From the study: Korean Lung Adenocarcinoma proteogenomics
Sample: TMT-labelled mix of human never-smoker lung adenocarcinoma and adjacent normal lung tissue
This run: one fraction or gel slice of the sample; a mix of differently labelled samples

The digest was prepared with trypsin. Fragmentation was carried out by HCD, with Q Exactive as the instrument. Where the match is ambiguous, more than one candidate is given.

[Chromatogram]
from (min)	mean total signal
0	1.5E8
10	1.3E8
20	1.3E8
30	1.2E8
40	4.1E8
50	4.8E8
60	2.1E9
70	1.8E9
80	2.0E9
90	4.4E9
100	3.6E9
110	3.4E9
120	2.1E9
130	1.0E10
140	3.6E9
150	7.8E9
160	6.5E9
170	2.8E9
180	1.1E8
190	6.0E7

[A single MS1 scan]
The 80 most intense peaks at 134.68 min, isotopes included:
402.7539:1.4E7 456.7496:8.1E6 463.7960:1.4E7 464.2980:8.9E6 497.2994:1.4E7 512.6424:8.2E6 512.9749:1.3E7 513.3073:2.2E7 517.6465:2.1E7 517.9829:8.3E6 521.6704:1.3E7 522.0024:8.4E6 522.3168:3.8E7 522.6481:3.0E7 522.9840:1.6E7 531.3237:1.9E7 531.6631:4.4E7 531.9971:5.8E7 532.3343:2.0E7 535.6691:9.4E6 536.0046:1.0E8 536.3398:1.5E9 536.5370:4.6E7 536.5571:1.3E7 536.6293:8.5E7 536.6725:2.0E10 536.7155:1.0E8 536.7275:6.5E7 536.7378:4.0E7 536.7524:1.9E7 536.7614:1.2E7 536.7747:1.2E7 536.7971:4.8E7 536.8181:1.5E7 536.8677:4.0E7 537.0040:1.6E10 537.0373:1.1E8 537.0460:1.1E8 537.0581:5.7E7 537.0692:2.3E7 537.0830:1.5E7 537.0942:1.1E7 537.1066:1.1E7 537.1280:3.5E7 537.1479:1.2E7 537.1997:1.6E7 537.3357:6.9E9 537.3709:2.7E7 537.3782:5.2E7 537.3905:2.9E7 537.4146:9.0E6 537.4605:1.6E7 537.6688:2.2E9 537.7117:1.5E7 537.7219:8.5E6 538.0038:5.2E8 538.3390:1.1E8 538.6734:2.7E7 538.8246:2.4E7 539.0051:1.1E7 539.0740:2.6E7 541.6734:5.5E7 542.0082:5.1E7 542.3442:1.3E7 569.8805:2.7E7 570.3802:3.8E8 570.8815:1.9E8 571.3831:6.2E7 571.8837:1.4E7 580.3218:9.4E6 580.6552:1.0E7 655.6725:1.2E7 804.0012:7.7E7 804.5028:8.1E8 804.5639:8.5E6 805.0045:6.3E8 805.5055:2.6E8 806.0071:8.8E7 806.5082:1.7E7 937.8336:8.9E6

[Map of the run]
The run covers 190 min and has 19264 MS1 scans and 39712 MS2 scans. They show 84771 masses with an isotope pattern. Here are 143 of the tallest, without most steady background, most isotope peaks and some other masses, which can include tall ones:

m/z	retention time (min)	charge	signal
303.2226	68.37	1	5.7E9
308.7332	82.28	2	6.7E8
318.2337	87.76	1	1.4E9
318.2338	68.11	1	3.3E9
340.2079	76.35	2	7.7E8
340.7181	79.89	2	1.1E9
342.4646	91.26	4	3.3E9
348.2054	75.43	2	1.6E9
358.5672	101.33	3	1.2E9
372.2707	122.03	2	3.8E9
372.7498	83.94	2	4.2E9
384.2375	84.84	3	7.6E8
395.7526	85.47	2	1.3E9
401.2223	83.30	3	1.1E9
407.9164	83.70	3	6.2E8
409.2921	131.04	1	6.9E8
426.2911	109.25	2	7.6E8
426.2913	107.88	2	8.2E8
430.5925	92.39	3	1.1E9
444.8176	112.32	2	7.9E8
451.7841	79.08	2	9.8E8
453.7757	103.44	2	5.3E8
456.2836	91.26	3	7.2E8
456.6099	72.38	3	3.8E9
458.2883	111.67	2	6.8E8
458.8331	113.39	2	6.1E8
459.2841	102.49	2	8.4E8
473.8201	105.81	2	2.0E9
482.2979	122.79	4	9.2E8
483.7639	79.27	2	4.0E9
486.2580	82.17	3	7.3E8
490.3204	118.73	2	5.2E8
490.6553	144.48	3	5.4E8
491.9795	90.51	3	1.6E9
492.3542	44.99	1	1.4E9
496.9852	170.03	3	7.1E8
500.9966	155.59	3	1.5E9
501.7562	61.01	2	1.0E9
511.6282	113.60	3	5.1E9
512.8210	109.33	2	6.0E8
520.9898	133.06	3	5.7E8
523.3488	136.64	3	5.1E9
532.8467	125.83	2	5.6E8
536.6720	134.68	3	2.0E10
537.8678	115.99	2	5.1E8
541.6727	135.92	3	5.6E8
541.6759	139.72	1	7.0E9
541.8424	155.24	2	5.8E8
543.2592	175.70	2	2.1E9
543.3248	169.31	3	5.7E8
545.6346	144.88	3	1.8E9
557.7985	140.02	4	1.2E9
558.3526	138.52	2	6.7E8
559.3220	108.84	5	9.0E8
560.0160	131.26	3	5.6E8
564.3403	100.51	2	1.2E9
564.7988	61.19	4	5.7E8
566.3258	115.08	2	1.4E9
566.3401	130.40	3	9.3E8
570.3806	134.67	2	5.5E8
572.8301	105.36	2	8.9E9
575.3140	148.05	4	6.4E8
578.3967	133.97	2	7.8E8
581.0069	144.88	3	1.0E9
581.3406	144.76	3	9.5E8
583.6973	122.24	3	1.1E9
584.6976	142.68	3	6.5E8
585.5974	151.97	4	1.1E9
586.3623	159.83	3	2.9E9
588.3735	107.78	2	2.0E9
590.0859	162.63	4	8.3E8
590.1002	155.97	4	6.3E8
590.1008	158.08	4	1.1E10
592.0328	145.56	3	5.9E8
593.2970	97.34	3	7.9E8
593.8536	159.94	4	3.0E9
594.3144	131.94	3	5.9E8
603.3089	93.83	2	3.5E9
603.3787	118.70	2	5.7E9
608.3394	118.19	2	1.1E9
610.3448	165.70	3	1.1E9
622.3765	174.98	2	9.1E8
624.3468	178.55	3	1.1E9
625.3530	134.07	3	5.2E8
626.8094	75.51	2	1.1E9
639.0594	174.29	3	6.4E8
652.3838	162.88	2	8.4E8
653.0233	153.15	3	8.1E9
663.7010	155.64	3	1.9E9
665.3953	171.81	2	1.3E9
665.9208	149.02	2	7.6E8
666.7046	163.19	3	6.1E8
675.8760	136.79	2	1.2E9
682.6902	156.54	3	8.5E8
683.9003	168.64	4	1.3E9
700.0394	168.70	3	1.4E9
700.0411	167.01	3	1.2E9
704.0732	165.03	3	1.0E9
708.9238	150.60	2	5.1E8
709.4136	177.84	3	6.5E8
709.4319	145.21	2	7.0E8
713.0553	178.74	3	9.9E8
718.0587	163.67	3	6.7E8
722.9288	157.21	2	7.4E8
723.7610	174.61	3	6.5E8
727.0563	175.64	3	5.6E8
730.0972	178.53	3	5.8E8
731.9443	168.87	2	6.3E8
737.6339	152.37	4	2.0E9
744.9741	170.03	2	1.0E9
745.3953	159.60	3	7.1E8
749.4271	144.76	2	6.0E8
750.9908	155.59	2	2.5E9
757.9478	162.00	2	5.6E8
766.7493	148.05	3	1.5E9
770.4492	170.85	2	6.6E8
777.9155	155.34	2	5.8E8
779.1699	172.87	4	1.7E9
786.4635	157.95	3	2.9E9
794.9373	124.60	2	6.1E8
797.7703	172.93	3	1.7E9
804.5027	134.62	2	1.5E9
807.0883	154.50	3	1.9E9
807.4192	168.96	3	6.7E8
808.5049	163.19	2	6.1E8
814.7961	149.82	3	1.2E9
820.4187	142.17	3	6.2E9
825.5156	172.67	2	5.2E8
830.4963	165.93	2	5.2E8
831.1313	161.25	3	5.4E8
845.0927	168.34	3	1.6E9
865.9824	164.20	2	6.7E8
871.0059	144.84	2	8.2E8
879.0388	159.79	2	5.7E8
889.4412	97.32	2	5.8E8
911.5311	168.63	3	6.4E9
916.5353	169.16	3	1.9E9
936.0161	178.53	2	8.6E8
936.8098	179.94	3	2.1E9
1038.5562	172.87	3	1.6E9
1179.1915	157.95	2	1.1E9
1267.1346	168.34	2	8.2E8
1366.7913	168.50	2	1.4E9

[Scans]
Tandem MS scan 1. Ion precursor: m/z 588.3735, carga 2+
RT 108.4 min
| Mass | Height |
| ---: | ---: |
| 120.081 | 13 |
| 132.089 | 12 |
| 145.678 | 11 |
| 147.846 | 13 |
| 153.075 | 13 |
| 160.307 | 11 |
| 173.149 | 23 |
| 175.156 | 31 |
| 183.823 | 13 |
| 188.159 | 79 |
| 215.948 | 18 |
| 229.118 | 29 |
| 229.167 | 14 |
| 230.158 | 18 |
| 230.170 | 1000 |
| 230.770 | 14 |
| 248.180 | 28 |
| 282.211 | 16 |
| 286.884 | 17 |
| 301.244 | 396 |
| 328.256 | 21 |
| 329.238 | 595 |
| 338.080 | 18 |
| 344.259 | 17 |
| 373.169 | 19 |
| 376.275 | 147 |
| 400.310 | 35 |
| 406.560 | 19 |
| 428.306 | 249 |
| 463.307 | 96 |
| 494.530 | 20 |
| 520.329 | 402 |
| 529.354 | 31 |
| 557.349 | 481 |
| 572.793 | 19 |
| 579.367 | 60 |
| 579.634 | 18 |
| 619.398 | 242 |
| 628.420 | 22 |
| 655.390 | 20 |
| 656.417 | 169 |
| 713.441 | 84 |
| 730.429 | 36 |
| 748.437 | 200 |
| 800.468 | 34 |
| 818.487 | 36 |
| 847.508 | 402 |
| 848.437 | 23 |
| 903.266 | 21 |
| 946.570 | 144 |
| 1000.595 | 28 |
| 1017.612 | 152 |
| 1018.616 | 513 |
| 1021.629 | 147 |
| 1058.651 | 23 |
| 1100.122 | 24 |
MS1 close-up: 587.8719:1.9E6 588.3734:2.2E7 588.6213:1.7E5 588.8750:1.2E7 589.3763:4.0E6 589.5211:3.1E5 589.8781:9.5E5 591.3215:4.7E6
Ranked matches:
1. (+229.16)-VVEVGSK(+229.16) [0.99]
From: Pyruvate kinase PKM (PKM, P14618)
Matched peaks: 229.118 = internal-VE, 230.170 = cleaved tag, 301.244 = a1, 329.238 = b1, 373.169 = internal-EVGS, 376.275 = y1, 400.310 = a2, 428.306 = b2, 463.307 = y2, 520.329 = y3, 529.354 = a3, 557.349 = b3, 579.367 = precursor-H2O^2, 619.398 = y4, 628.420 = a4, 656.417 = b4, 713.441 = b5, 730.429 = y5-H2O, 748.437 = y5, 800.468 = b6, 847.508 = y6

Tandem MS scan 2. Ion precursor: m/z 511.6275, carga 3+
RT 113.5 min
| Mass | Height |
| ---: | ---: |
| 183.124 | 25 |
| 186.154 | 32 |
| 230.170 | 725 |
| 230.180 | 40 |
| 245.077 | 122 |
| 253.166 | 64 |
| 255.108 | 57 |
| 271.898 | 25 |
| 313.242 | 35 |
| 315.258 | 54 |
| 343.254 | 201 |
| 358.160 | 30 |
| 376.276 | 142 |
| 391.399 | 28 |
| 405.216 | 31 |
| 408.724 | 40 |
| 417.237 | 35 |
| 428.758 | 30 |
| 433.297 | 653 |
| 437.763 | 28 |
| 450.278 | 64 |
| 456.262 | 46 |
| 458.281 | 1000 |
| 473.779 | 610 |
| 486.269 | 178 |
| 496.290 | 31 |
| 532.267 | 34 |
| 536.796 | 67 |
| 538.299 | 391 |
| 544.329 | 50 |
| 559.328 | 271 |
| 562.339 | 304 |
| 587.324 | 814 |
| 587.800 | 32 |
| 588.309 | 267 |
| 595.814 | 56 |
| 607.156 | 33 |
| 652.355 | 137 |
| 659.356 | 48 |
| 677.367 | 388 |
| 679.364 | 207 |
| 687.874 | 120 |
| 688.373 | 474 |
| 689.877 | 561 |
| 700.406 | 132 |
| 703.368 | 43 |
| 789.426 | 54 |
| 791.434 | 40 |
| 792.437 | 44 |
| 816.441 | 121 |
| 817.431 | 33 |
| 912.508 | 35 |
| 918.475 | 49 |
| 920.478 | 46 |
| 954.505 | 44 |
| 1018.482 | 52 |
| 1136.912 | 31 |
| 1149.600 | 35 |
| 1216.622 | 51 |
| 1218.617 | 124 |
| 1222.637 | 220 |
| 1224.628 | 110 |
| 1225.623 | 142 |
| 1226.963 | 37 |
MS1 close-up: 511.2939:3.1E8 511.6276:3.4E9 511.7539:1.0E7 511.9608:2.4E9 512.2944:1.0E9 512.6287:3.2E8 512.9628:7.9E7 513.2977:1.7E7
Ranked matches:
1. (+229.16)-LDELRDEGK(+229.16) [0.99]
From: Albumin (ALB, P02768)
Matched peaks: 230.170 = cleaved tag, 245.077 = internal-DE, 315.258 = a1, 343.254 = b1, 358.160 = internal-DEL, 376.276 = y1, 408.724 = y5-NH3^2, 417.237 = y5^2, 428.758 = b5^2, 433.297 = y2, 458.281 = b2, 473.779 = y6^2, 486.269 = b6^2, 538.299 = y7^2, 544.329 = y3-H2O, 559.328 = a3, 562.339 = y3, 587.324 = b3, 595.814 = y8^2, 659.356 = y4-H2O, 677.367 = y4, 700.406 = b4, 816.441 = y5-NH3, 954.505 = b6-NH3

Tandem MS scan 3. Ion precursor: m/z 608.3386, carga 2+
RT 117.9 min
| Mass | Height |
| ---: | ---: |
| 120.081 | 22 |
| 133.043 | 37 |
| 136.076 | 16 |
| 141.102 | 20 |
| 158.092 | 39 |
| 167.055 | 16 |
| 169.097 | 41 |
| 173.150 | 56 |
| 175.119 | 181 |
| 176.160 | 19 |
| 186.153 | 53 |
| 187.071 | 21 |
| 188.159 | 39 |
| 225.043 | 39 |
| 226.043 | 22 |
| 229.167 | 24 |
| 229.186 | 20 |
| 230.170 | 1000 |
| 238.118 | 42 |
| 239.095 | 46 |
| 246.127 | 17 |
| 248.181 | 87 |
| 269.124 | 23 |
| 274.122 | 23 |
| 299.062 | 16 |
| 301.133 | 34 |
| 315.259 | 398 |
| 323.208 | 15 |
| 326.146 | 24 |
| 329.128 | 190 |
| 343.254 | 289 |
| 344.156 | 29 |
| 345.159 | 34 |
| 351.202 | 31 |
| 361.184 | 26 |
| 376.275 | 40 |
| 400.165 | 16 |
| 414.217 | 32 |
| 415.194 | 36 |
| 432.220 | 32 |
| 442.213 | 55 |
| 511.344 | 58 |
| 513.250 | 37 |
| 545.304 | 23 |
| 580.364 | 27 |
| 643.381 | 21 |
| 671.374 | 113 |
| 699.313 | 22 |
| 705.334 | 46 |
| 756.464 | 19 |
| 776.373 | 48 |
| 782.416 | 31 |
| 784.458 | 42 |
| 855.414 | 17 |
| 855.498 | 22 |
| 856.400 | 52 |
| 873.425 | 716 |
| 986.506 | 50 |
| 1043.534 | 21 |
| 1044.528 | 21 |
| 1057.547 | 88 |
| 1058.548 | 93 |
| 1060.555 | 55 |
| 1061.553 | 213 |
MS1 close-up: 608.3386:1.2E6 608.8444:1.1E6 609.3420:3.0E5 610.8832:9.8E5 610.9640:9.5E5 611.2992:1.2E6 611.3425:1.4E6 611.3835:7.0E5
Ranked matches:
1. (+229.16)-IPAC(+57.02)IAGER [0.99]
From: Neutrophil defensin 3 (DEFA3, P59666) (or a close relative)
Matched peaks: 133.043 = Imm-C(cam), 141.102 = internal-PA-CO, 158.092 = y1-NH3, 169.097 = internal-PA, 175.119 = y1, 187.071 = internal-GE, 230.170 = cleaved tag, 246.127 = internal-C(+57.02)I-CO, 274.122 = internal-C(+57.02)I, 315.259 = a1, 329.128 = internal-PAC(+57.02), 343.254 = b1, 344.156 = y3-NH3, 345.159 = internal-AC(+57.02)I, 361.184 = y3, 415.194 = y4-NH3, 432.220 = y4, 442.213 = internal-PAC(+57.02)I, 511.344 = b3, 513.250 = internal-PAC(+57.02)IA, 545.304 = y5, 643.381 = a4, 671.374 = b4, 705.334 = y6, 756.464 = a5, 776.373 = y7, 784.458 = b5, 855.414 = y8-H2O, 855.498 = b6, 856.400 = y8-NH3, 873.425 = y8

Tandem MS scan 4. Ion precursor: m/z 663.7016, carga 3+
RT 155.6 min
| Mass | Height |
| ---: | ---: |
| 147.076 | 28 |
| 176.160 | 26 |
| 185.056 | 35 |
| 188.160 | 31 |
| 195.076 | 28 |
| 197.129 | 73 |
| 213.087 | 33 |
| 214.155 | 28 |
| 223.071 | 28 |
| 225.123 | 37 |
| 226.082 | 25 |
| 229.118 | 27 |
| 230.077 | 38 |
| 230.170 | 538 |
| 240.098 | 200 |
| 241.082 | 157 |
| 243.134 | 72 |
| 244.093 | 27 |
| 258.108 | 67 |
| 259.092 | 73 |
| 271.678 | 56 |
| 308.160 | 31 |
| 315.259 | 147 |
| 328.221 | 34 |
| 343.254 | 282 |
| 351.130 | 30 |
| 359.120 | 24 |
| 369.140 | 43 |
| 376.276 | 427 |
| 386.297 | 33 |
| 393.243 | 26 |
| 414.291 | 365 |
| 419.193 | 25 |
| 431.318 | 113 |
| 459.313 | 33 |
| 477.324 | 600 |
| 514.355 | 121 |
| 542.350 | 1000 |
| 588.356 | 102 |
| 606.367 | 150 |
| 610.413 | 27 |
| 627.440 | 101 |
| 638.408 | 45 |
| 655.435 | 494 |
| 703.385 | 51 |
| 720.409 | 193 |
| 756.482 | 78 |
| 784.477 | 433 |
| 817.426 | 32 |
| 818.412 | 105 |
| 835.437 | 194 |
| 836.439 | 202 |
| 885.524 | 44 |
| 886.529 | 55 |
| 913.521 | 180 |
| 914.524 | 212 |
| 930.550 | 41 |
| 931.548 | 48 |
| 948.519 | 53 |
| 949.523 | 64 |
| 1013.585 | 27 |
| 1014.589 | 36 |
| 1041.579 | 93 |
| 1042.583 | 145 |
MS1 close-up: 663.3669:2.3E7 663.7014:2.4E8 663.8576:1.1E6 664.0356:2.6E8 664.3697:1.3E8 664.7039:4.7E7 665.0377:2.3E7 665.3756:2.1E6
Ranked matches:
1. (+229.16)-IAQLEEQLDNETK(+229.16) [0.99]
From: Myosin-9 (MYH9, P35579)
Matched peaks: 225.123 = internal-LE-H2O, 226.082 = internal-NE-H2O, 229.118 = internal-LD, 230.077 = internal-DN, 230.170 = cleaved tag, 240.098 = internal-EQ-H2O, 241.082 = internal-EE-H2O, 243.134 = internal-LE, 244.093 = internal-NE, 258.108 = internal-EQ, 259.092 = internal-EE, 315.259 = a1, 343.254 = b1, 359.120 = internal-DNE, 376.276 = y1, 386.297 = a2, 414.291 = b2, 459.313 = y2-H2O, 477.324 = y2, 514.355 = a3, 542.350 = b3, 588.356 = y3-H2O, 606.367 = y3, 627.440 = a4, 638.408 = b4-NH3, 655.435 = b4, 703.385 = y4-NH3, 720.409 = y4, 756.482 = a5, 784.477 = b5, 817.426 = y5-H2O, 818.412 = y5-NH3, 835.437 = y5, 836.439 = y5 M+1, 885.524 = a6, 913.521 = b6, 948.519 = y6, 1013.585 = a7, 1041.579 = b7

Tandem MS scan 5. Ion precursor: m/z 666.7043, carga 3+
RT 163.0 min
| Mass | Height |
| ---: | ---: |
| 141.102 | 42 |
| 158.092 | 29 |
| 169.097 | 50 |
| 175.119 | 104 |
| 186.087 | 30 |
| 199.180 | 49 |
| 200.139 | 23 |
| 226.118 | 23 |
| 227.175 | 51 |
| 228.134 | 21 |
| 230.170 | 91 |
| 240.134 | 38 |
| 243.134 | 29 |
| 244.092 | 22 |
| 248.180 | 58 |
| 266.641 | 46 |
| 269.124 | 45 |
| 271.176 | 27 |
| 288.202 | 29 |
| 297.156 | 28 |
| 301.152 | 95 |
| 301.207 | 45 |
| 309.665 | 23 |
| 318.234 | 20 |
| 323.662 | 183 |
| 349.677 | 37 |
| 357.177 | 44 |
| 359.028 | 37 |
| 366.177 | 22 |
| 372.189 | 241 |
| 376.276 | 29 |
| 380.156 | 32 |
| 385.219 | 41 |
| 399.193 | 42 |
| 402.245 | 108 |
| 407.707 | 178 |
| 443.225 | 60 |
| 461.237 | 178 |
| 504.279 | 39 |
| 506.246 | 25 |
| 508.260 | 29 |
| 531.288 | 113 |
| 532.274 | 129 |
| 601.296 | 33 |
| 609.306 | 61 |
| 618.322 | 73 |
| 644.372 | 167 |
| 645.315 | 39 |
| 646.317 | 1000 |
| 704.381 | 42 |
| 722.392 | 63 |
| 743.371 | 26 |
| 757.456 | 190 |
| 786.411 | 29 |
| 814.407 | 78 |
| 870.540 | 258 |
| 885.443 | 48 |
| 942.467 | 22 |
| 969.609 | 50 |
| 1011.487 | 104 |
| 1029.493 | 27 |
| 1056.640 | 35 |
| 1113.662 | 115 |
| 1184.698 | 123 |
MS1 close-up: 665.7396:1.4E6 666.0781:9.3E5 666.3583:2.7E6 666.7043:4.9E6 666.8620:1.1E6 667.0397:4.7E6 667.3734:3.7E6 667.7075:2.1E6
Ranked matches:
1. (+229.16)-AC(+57.02)ANPAAGSVILLENLR [0.99]
From: Phosphoglycerate kinase 1 (PGK1, P00558)
Matched peaks: 141.102 = internal-PA-CO, 158.092 = y1-NH3, 169.097 = internal-PA, 175.119 = y1, 186.087 = internal-AN, 199.180 = internal-IL-CO, 200.139 = internal-NL-CO, 227.175 = internal-IL, 228.134 = internal-NL, 230.170 = cleaved tag, 240.134 = internal-PAA, 243.134 = internal-LE, 244.092 = internal-EN, 271.176 = y2-NH3, 288.202 = y2, 297.156 = internal-PAAG, 301.207 = b1, 357.177 = internal-LEN, 385.219 = y3-NH3, 402.245 = y3, 443.225 = b2-H2O, 461.237 = b2, 504.279 = a3, 531.288 = y4, 532.274 = b3, 618.322 = a4, 644.372 = y5, 646.317 = b4, 743.371 = b5, 757.456 = y6, 786.411 = a6, 814.407 = b6, 870.540 = y7, 885.443 = b7, 942.467 = b8, 969.609 = y8, 1011.487 = b9-H2O, 1029.493 = b9, 1056.640 = y9, 1113.662 = y10, 1184.698 = y11

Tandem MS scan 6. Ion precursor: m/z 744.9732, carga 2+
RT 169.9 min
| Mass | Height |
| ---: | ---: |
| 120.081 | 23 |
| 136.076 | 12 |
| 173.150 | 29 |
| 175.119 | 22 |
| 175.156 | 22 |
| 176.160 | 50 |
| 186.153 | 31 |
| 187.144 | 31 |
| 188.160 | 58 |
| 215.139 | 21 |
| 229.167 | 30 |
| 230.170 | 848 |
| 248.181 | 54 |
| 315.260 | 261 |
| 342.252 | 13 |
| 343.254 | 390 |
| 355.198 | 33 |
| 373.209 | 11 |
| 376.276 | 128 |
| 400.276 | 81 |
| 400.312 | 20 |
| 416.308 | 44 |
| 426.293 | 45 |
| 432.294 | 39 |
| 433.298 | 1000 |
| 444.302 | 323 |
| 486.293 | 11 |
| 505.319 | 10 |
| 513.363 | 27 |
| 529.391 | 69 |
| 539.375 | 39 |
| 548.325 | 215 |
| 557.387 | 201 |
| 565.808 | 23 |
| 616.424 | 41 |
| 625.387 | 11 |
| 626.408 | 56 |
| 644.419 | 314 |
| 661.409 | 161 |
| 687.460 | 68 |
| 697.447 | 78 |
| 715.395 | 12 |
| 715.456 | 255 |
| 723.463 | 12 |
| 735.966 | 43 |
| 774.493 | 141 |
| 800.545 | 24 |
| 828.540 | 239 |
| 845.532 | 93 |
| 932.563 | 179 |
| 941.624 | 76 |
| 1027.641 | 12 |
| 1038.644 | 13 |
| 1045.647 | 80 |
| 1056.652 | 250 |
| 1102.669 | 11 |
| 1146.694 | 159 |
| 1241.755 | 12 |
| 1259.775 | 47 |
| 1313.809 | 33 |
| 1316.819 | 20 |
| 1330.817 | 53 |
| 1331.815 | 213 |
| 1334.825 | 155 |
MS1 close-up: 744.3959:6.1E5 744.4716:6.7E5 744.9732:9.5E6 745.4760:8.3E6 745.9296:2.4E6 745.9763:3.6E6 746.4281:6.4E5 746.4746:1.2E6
Ranked matches:
1. (+229.16)-LTLSALLDGK(+229.16) [0.75]
2. (+229.16)-LTLSALIDGK(+229.16) [0.25]
From: Non-selective voltage-gated ion channel VDAC1 (VDAC1, P21796) (or a close relative)
Matched peaks (first sequence): 187.144 = internal-TL-CO, 215.139 = internal-TL, 230.170 = cleaved tag, 315.260 = a1, 343.254 = b1, 373.209 = internal-TLSA, 376.276 = y1, 416.308 = a2, 426.293 = b2-H2O, 433.298 = y2, 444.302 = b2, 529.391 = a3, 539.375 = b3-H2O, 548.325 = y3, 557.387 = b3, 616.424 = a4, 626.408 = b4-H2O, 644.419 = b4, 661.409 = y4, 687.460 = a5, 697.447 = b5-H2O, 715.456 = b5, 735.966 = precursor-H2O^2, 774.493 = y5, 800.545 = a6, 828.540 = b6, 845.532 = y6, 932.563 = y7, 941.624 = b7, 1027.641 = y8-H2O, 1038.644 = b8-H2O, 1045.647 = y8, 1056.652 = b8, 1146.694 = y9

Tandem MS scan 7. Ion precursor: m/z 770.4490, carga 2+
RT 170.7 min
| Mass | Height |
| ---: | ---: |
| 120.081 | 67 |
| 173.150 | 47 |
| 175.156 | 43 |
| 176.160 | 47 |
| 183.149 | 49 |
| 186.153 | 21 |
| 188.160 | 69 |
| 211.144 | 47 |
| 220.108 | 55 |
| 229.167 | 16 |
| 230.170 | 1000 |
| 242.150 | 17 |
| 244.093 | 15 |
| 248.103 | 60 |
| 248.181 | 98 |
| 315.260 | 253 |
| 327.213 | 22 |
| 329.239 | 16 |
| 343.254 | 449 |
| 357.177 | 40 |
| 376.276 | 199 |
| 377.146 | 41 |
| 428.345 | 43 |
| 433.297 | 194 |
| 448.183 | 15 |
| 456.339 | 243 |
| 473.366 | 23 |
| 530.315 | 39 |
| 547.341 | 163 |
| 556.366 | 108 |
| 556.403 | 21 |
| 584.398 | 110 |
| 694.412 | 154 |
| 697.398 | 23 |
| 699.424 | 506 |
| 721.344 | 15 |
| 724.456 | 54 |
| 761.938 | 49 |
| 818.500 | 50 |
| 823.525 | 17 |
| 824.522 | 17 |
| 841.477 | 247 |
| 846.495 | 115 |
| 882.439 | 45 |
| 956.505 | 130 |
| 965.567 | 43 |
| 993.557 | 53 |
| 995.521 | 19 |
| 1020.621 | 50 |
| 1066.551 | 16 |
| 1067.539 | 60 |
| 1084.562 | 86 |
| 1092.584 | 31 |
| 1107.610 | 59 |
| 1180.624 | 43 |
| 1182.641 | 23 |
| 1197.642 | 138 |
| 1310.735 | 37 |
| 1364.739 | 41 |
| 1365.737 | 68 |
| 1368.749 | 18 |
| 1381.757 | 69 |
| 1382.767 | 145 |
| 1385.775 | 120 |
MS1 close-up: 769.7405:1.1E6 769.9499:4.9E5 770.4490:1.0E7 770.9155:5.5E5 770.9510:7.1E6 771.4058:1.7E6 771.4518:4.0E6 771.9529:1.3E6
Ranked matches:
1. (+229.16)-LLQDFFNGK(+229.16) [0.99]
From: Heat shock cognate 71 kDa protein (HSPA8, P11142) (or a close relative)
Matched peaks: 120.081 = Imm-F, 230.170 = cleaved tag, 242.150 = internal-LQ, 244.093 = internal-QD, 315.260 = a1, 343.254 = b1, 357.177 = internal-LQD, 376.276 = y1, 428.345 = a2, 433.297 = y2, 456.339 = b2, 530.315 = y3-NH3, 547.341 = y3, 556.403 = a3, 584.398 = b3, 694.412 = y4, 699.424 = b4, 761.938 = precursor-NH3^2, 818.500 = a5, 841.477 = y5, 846.495 = b5, 956.505 = y6, 965.567 = a6, 993.557 = b6, 1066.551 = y7-H2O, 1067.539 = y7-NH3, 1084.562 = y7, 1107.610 = b7, 1180.624 = y8-NH3, 1197.642 = y8

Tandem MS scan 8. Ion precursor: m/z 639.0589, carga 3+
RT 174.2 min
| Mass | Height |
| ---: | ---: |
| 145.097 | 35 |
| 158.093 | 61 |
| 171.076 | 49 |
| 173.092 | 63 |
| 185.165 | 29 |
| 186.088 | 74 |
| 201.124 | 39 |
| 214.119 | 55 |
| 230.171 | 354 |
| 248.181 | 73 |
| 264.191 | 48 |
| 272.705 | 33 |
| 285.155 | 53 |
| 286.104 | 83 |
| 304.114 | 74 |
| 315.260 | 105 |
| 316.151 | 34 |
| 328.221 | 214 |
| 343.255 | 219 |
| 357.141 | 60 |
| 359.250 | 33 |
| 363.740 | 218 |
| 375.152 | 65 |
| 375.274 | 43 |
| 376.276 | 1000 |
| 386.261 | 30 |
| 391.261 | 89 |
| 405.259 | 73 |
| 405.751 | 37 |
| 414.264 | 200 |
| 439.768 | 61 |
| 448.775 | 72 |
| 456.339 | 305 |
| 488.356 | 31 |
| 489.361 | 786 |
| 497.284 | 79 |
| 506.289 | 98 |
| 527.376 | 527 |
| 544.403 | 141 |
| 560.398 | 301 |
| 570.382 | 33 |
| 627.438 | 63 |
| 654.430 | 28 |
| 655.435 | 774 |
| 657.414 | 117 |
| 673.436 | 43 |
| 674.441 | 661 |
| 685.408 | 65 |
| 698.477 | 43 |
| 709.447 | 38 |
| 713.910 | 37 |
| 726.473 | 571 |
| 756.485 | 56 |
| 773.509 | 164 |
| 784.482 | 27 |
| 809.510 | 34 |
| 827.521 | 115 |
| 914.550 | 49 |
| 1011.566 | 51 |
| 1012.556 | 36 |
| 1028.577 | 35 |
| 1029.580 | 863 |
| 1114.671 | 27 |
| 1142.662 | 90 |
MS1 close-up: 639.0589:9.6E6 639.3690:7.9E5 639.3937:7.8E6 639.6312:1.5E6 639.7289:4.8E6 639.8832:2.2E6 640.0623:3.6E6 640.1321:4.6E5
Ranked matches:
1. (+229.16)-ILAQATSDLVNAIK(+229.16) [0.99]
From: Talin-1 (TLN1, Q9Y490)
Matched peaks: 145.097 = internal-AT-CO, 158.093 = internal-NA-CO, 173.092 = internal-AT, 186.088 = internal-NA, 214.119 = internal-VN, 230.171 = cleaved tag, 285.155 = internal-VNA, 286.104 = internal-TSD-H2O, 304.114 = internal-TSD, 315.260 = a1, 316.151 = internal-SDL, 343.255 = b1, 359.250 = y1-NH3, 375.152 = internal-ATSD, 376.276 = y1, 456.339 = b2, 489.361 = y2, 527.376 = b3, 560.398 = y3, 627.438 = a4, 655.435 = b4, 657.414 = y4-NH3, 674.441 = y4, 698.477 = a5, 709.447 = b5-NH3, 726.473 = b5, 756.485 = y5-NH3, 773.509 = y5, 809.510 = b6-H2O, 827.521 = b6, 914.550 = b7, 1011.566 = b8-H2O, 1012.556 = b8-NH3, 1029.580 = b8, 1114.671 = a9, 1142.662 = b9

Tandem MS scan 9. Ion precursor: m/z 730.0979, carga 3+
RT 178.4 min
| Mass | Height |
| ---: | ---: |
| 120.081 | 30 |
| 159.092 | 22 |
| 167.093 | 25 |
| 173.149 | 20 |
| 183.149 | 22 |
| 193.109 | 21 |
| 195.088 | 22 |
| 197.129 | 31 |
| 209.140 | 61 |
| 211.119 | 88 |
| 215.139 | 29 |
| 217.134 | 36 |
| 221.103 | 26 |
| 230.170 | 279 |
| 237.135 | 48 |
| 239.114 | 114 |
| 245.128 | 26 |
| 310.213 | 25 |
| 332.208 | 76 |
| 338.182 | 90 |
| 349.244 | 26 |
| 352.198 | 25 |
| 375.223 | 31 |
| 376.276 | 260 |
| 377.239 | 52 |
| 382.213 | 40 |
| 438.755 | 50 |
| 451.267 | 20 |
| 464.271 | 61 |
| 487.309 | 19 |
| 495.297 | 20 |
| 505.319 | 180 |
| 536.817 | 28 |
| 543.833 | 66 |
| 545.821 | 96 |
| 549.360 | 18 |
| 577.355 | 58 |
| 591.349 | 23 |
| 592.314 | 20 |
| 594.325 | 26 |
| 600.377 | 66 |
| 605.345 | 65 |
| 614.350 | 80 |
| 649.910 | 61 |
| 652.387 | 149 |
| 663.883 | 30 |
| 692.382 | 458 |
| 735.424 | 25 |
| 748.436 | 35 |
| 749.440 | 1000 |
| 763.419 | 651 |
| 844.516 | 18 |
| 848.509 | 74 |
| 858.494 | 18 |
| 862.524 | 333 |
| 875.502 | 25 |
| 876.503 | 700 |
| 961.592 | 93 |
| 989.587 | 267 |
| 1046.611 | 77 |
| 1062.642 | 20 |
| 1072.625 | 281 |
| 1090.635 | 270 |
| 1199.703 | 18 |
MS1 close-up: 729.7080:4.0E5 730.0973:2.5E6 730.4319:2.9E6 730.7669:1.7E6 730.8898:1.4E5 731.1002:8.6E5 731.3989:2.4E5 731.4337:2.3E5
Ranked matches:
1. (+229.16)-FSLDALITHVLPFEK(+229.16) [0.99]
From: All-trans-retinol dehydrogenase [NAD(+)] ADH1B (ADH1B, P00325) (or a close relative)
Matched peaks: 120.081 = Imm-F, 197.129 = internal-IT-H2O, 209.140 = internal-HV-CO, 211.119 = internal-TH-CO, 215.139 = internal-IT, 217.134 = internal-PF-CO, 221.103 = internal-TH-H2O, 230.170 = cleaved tag, 237.135 = internal-HV, 239.114 = internal-TH, 245.128 = internal-PF, 310.213 = internal-VLP, 338.182 = internal-THV, 349.244 = a1, 352.198 = internal-ITH, 375.223 = y4^2, 376.276 = y1, 377.239 = b1, 451.267 = internal-ITHV, 464.271 = b2, 487.309 = y2-H2O, 505.319 = y2, 549.360 = a3, 577.355 = b3, 591.349 = y8-H2O^2, 605.345 = b9-H2O^2, 614.350 = b9^2, 652.387 = y3, 663.883 = b10^2, 692.382 = b4, 735.424 = a5, 749.440 = y4, 763.419 = b5, 844.516 = y5-H2O, 848.509 = a6, 858.494 = b6-H2O, 862.524 = y5, 876.503 = b6, 961.592 = y6, 989.587 = b7, 1062.642 = a8, 1072.625 = b8-H2O, 1090.635 = b8, 1199.703 = y8

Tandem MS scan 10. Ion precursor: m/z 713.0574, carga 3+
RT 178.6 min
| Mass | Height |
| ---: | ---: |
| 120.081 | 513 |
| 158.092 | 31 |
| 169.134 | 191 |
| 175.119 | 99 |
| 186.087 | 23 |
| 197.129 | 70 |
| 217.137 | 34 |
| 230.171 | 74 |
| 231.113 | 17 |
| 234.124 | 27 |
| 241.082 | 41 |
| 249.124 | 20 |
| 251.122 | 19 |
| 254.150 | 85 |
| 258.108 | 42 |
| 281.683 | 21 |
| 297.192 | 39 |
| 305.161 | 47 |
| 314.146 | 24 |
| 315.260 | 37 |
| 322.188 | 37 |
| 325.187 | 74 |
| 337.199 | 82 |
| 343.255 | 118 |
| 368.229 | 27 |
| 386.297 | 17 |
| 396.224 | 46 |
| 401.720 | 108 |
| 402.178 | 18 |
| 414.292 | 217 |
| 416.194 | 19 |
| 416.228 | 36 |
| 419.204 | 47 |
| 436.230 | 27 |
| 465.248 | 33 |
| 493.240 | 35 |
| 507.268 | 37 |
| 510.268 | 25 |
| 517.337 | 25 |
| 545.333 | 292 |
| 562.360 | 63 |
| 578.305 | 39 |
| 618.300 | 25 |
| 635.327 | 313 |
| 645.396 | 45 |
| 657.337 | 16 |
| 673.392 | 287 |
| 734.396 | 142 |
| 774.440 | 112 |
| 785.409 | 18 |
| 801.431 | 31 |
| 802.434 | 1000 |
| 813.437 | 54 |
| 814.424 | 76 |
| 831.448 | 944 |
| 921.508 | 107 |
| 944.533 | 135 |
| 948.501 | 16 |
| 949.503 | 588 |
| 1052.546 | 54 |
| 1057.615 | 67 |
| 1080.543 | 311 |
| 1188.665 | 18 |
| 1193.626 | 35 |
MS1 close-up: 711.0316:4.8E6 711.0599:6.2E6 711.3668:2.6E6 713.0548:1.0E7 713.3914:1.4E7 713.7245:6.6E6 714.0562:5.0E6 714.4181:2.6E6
Ranked matches:
1. (+229.16)-LAMQEFMILPVGAANFR [0.99]
From: Alpha-enolase (ENO1, P06733)
Matched peaks: 120.081 = Imm-F, 158.092 = y1-NH3, 169.134 = internal-PV-CO, 175.119 = y1, 186.087 = internal-AN, 197.129 = internal-PV, 230.171 = cleaved tag, 254.150 = internal-PVG, 258.108 = internal-QE, 305.161 = y2-NH3, 314.146 = internal-GAAN, 315.260 = a1, 322.188 = y2, 325.187 = internal-PVGA, 343.255 = b1, 386.297 = a2, 396.224 = internal-PVGAA, 414.292 = b2, 416.228 = y8^2, 419.204 = y3-NH3, 436.230 = y3, 507.268 = y4, 510.268 = internal-PVGAAN, 517.337 = a3, 545.333 = b3, 578.305 = y5, 618.300 = y6-NH3, 635.327 = y6, 645.396 = a4, 673.392 = b4, 734.396 = y7, 774.440 = a5, 785.409 = b5-NH3, 802.434 = b5, 814.424 = y8-NH3, 831.448 = y8, 921.508 = a6, 944.533 = y9, 949.503 = b6, 1052.546 = a7, 1057.615 = y10, 1080.543 = b7, 1188.665 = y11, 1193.626 = b8

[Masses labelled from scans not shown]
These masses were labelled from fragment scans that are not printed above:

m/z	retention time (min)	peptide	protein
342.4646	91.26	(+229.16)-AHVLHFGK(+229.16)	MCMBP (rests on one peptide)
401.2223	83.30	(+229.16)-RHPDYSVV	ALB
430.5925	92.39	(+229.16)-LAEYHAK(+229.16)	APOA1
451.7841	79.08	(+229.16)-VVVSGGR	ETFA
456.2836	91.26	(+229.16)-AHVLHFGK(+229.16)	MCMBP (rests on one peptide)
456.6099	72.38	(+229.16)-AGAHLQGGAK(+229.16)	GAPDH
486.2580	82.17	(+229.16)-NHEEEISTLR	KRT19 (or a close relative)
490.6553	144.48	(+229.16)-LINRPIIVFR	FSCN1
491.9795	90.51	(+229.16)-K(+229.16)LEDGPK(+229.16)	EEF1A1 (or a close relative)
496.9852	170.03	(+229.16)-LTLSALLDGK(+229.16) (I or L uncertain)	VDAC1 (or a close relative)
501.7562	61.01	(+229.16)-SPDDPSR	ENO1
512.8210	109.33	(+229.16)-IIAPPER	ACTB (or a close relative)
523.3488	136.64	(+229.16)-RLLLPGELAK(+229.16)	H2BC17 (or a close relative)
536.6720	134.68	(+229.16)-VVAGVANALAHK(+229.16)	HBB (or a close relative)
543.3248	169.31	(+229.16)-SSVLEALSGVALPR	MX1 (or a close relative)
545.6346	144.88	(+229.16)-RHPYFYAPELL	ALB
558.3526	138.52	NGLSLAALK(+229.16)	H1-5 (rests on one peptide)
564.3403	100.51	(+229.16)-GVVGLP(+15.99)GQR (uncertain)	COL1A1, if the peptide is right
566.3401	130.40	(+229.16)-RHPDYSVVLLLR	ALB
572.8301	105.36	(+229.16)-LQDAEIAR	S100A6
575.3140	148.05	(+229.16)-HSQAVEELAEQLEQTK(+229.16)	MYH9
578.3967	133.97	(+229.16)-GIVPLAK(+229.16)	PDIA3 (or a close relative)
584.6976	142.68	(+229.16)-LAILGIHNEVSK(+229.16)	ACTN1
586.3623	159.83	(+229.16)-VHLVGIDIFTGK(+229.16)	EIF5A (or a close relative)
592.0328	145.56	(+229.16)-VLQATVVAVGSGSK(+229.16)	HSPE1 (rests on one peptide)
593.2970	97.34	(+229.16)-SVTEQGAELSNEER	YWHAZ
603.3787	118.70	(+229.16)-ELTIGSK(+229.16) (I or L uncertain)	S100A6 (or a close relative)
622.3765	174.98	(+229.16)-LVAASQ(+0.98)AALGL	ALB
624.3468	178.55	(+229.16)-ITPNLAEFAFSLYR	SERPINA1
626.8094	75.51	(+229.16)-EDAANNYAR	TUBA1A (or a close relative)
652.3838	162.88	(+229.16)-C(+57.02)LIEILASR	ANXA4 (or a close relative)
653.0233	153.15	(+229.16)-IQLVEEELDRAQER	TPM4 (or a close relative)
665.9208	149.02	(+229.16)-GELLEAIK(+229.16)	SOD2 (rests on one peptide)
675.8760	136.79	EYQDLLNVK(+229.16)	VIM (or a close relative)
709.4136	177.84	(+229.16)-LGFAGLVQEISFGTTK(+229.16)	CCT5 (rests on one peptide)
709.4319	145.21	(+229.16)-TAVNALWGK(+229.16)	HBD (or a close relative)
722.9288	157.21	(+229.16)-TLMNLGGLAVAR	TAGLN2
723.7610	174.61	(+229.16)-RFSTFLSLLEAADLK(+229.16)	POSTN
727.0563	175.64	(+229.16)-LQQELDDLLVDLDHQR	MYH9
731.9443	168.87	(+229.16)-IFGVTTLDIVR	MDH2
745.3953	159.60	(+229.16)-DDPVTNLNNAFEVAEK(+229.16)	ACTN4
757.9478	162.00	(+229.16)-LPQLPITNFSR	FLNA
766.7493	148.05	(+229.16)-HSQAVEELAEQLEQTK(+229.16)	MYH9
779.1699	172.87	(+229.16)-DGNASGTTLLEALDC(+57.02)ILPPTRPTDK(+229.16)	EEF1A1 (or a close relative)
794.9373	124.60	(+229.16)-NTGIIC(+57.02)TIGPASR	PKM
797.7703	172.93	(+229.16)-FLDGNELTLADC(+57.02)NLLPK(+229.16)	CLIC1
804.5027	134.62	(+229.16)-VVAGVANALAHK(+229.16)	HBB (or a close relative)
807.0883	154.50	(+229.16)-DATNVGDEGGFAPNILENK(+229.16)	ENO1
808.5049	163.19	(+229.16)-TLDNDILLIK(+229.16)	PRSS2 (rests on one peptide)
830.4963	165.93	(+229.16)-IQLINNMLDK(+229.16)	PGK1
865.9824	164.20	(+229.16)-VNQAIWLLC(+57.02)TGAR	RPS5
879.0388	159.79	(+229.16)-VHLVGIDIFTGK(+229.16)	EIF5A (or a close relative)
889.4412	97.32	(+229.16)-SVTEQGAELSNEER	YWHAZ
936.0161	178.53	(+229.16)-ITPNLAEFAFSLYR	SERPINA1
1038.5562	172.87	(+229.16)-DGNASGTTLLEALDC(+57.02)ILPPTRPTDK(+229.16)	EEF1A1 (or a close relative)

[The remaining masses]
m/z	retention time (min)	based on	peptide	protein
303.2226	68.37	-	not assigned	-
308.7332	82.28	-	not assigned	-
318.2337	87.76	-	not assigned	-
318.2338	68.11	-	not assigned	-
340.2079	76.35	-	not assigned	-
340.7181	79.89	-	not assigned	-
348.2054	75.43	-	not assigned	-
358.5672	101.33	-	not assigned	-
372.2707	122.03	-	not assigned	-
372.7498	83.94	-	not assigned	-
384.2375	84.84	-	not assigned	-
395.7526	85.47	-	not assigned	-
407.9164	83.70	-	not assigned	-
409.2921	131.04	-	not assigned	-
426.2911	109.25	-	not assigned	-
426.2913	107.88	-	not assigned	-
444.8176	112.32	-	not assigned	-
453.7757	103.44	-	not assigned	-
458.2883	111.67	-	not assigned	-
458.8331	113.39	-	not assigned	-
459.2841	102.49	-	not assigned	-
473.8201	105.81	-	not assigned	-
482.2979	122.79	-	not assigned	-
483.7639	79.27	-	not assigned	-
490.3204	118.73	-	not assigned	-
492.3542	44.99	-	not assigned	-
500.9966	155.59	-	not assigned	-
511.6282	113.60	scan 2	(+229.16)-LDELRDEGK(+229.16)	ALB
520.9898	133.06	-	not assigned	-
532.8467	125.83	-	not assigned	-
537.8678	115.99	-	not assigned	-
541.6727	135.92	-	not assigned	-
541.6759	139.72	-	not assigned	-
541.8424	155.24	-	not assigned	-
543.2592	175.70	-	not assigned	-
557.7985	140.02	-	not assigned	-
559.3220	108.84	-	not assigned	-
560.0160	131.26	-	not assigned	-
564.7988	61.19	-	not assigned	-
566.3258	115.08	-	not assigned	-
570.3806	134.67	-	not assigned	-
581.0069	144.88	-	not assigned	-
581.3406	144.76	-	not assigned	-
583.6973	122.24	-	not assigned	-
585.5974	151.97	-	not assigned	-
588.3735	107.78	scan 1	(+229.16)-VVEVGSK(+229.16)	PKM
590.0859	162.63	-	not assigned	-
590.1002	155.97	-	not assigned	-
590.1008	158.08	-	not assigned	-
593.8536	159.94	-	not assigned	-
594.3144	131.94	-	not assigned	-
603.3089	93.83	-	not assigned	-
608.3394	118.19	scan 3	(+229.16)-IPAC(+57.02)IAGER	DEFA3 (or a close relative)
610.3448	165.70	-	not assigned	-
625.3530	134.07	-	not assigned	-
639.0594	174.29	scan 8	(+229.16)-ILAQATSDLVNAIK(+229.16)	TLN1
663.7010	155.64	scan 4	(+229.16)-IAQLEEQLDNETK(+229.16)	MYH9
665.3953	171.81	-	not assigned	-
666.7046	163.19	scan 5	(+229.16)-AC(+57.02)ANPAAGSVILLENLR	PGK1
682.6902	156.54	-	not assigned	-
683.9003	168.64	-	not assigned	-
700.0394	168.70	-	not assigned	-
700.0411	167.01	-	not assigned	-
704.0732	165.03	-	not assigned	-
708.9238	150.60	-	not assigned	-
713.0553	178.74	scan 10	(+229.16)-LAMQEFMILPVGAANFR	ENO1
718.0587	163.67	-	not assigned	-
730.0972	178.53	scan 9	(+229.16)-FSLDALITHVLPFEK(+229.16)	ADH1B (or a close relative)
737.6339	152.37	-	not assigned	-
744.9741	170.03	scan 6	(+229.16)-LTLSALLDGK(+229.16) (I or L uncertain)	VDAC1 (or a close relative)
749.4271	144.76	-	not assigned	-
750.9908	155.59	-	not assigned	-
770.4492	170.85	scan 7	(+229.16)-LLQDFFNGK(+229.16)	HSPA8 (or a close relative)
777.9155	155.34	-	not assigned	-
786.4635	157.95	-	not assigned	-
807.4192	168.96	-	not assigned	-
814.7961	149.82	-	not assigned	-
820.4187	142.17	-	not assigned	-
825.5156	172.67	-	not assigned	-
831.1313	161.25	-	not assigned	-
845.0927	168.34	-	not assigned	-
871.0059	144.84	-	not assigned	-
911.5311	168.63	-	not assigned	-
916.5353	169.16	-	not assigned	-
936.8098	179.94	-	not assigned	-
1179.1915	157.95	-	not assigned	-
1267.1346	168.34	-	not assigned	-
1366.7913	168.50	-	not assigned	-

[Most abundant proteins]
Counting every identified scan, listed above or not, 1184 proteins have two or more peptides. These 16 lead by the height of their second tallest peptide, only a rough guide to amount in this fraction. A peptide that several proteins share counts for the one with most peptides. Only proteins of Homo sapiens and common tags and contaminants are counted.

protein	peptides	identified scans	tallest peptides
Protein S100-A6 (S100A6, P06703)	3	15	8.9E9 5.7E9 1.7E7
Albumin (ALB, P02768)	64	135	5.4E9 5.1E9 1.8E9
Hemoglobin subunit beta (HBB, P68871)	15	41	2.0E10 4.7E9 1.9E8
Elongation factor 1-alpha 1 (EEF1A1, P68104) (or a close relative)	5	11	1.7E9 1.6E9 8.9E7
Myosin-9 (MYH9, P35579)	41	58	1.9E9 1.5E9 8.2E8
Alpha-enolase (ENO1, P06733)	11	36	1.9E9 1.0E9 9.9E8
Heat shock cognate 71 kDa protein (HSPA8, P11142)	8	13	5.4E9 6.6E8 3.0E8
Pyruvate kinase PKM (PKM, P14618)	17	38	2.0E9 6.1E8 2.7E8
Phosphoglycerate kinase 1 (PGK1, P00558)	9	13	6.1E8 5.2E8 1.7E7
Keratin, type I cytoskeletal 19 (KRT19, P08727)	19	42	7.3E8 4.6E8 1.6E8
Actin, cytoplasmic 1 (ACTB, P60709)	16	40	6.0E8 4.3E8 3.0E8
Calreticulin (CALR, P27797)	12	19	1.5E9 4.1E8 2.6E8
Talin-1 (TLN1, Q9Y490)	14	20	6.4E8 3.7E8 2.9E8
Tropomyosin alpha-4 chain (TPM4, P67936) (or a close relative)	7	17	8.1E9 3.3E8 3.8E7
Filamin-A (FLNA, P21333)	17	24	5.6E8 3.2E8 1.7E8
Tubulin beta chain (TUBB, P07437)	9	37	4.3E8 3.0E8 2.7E8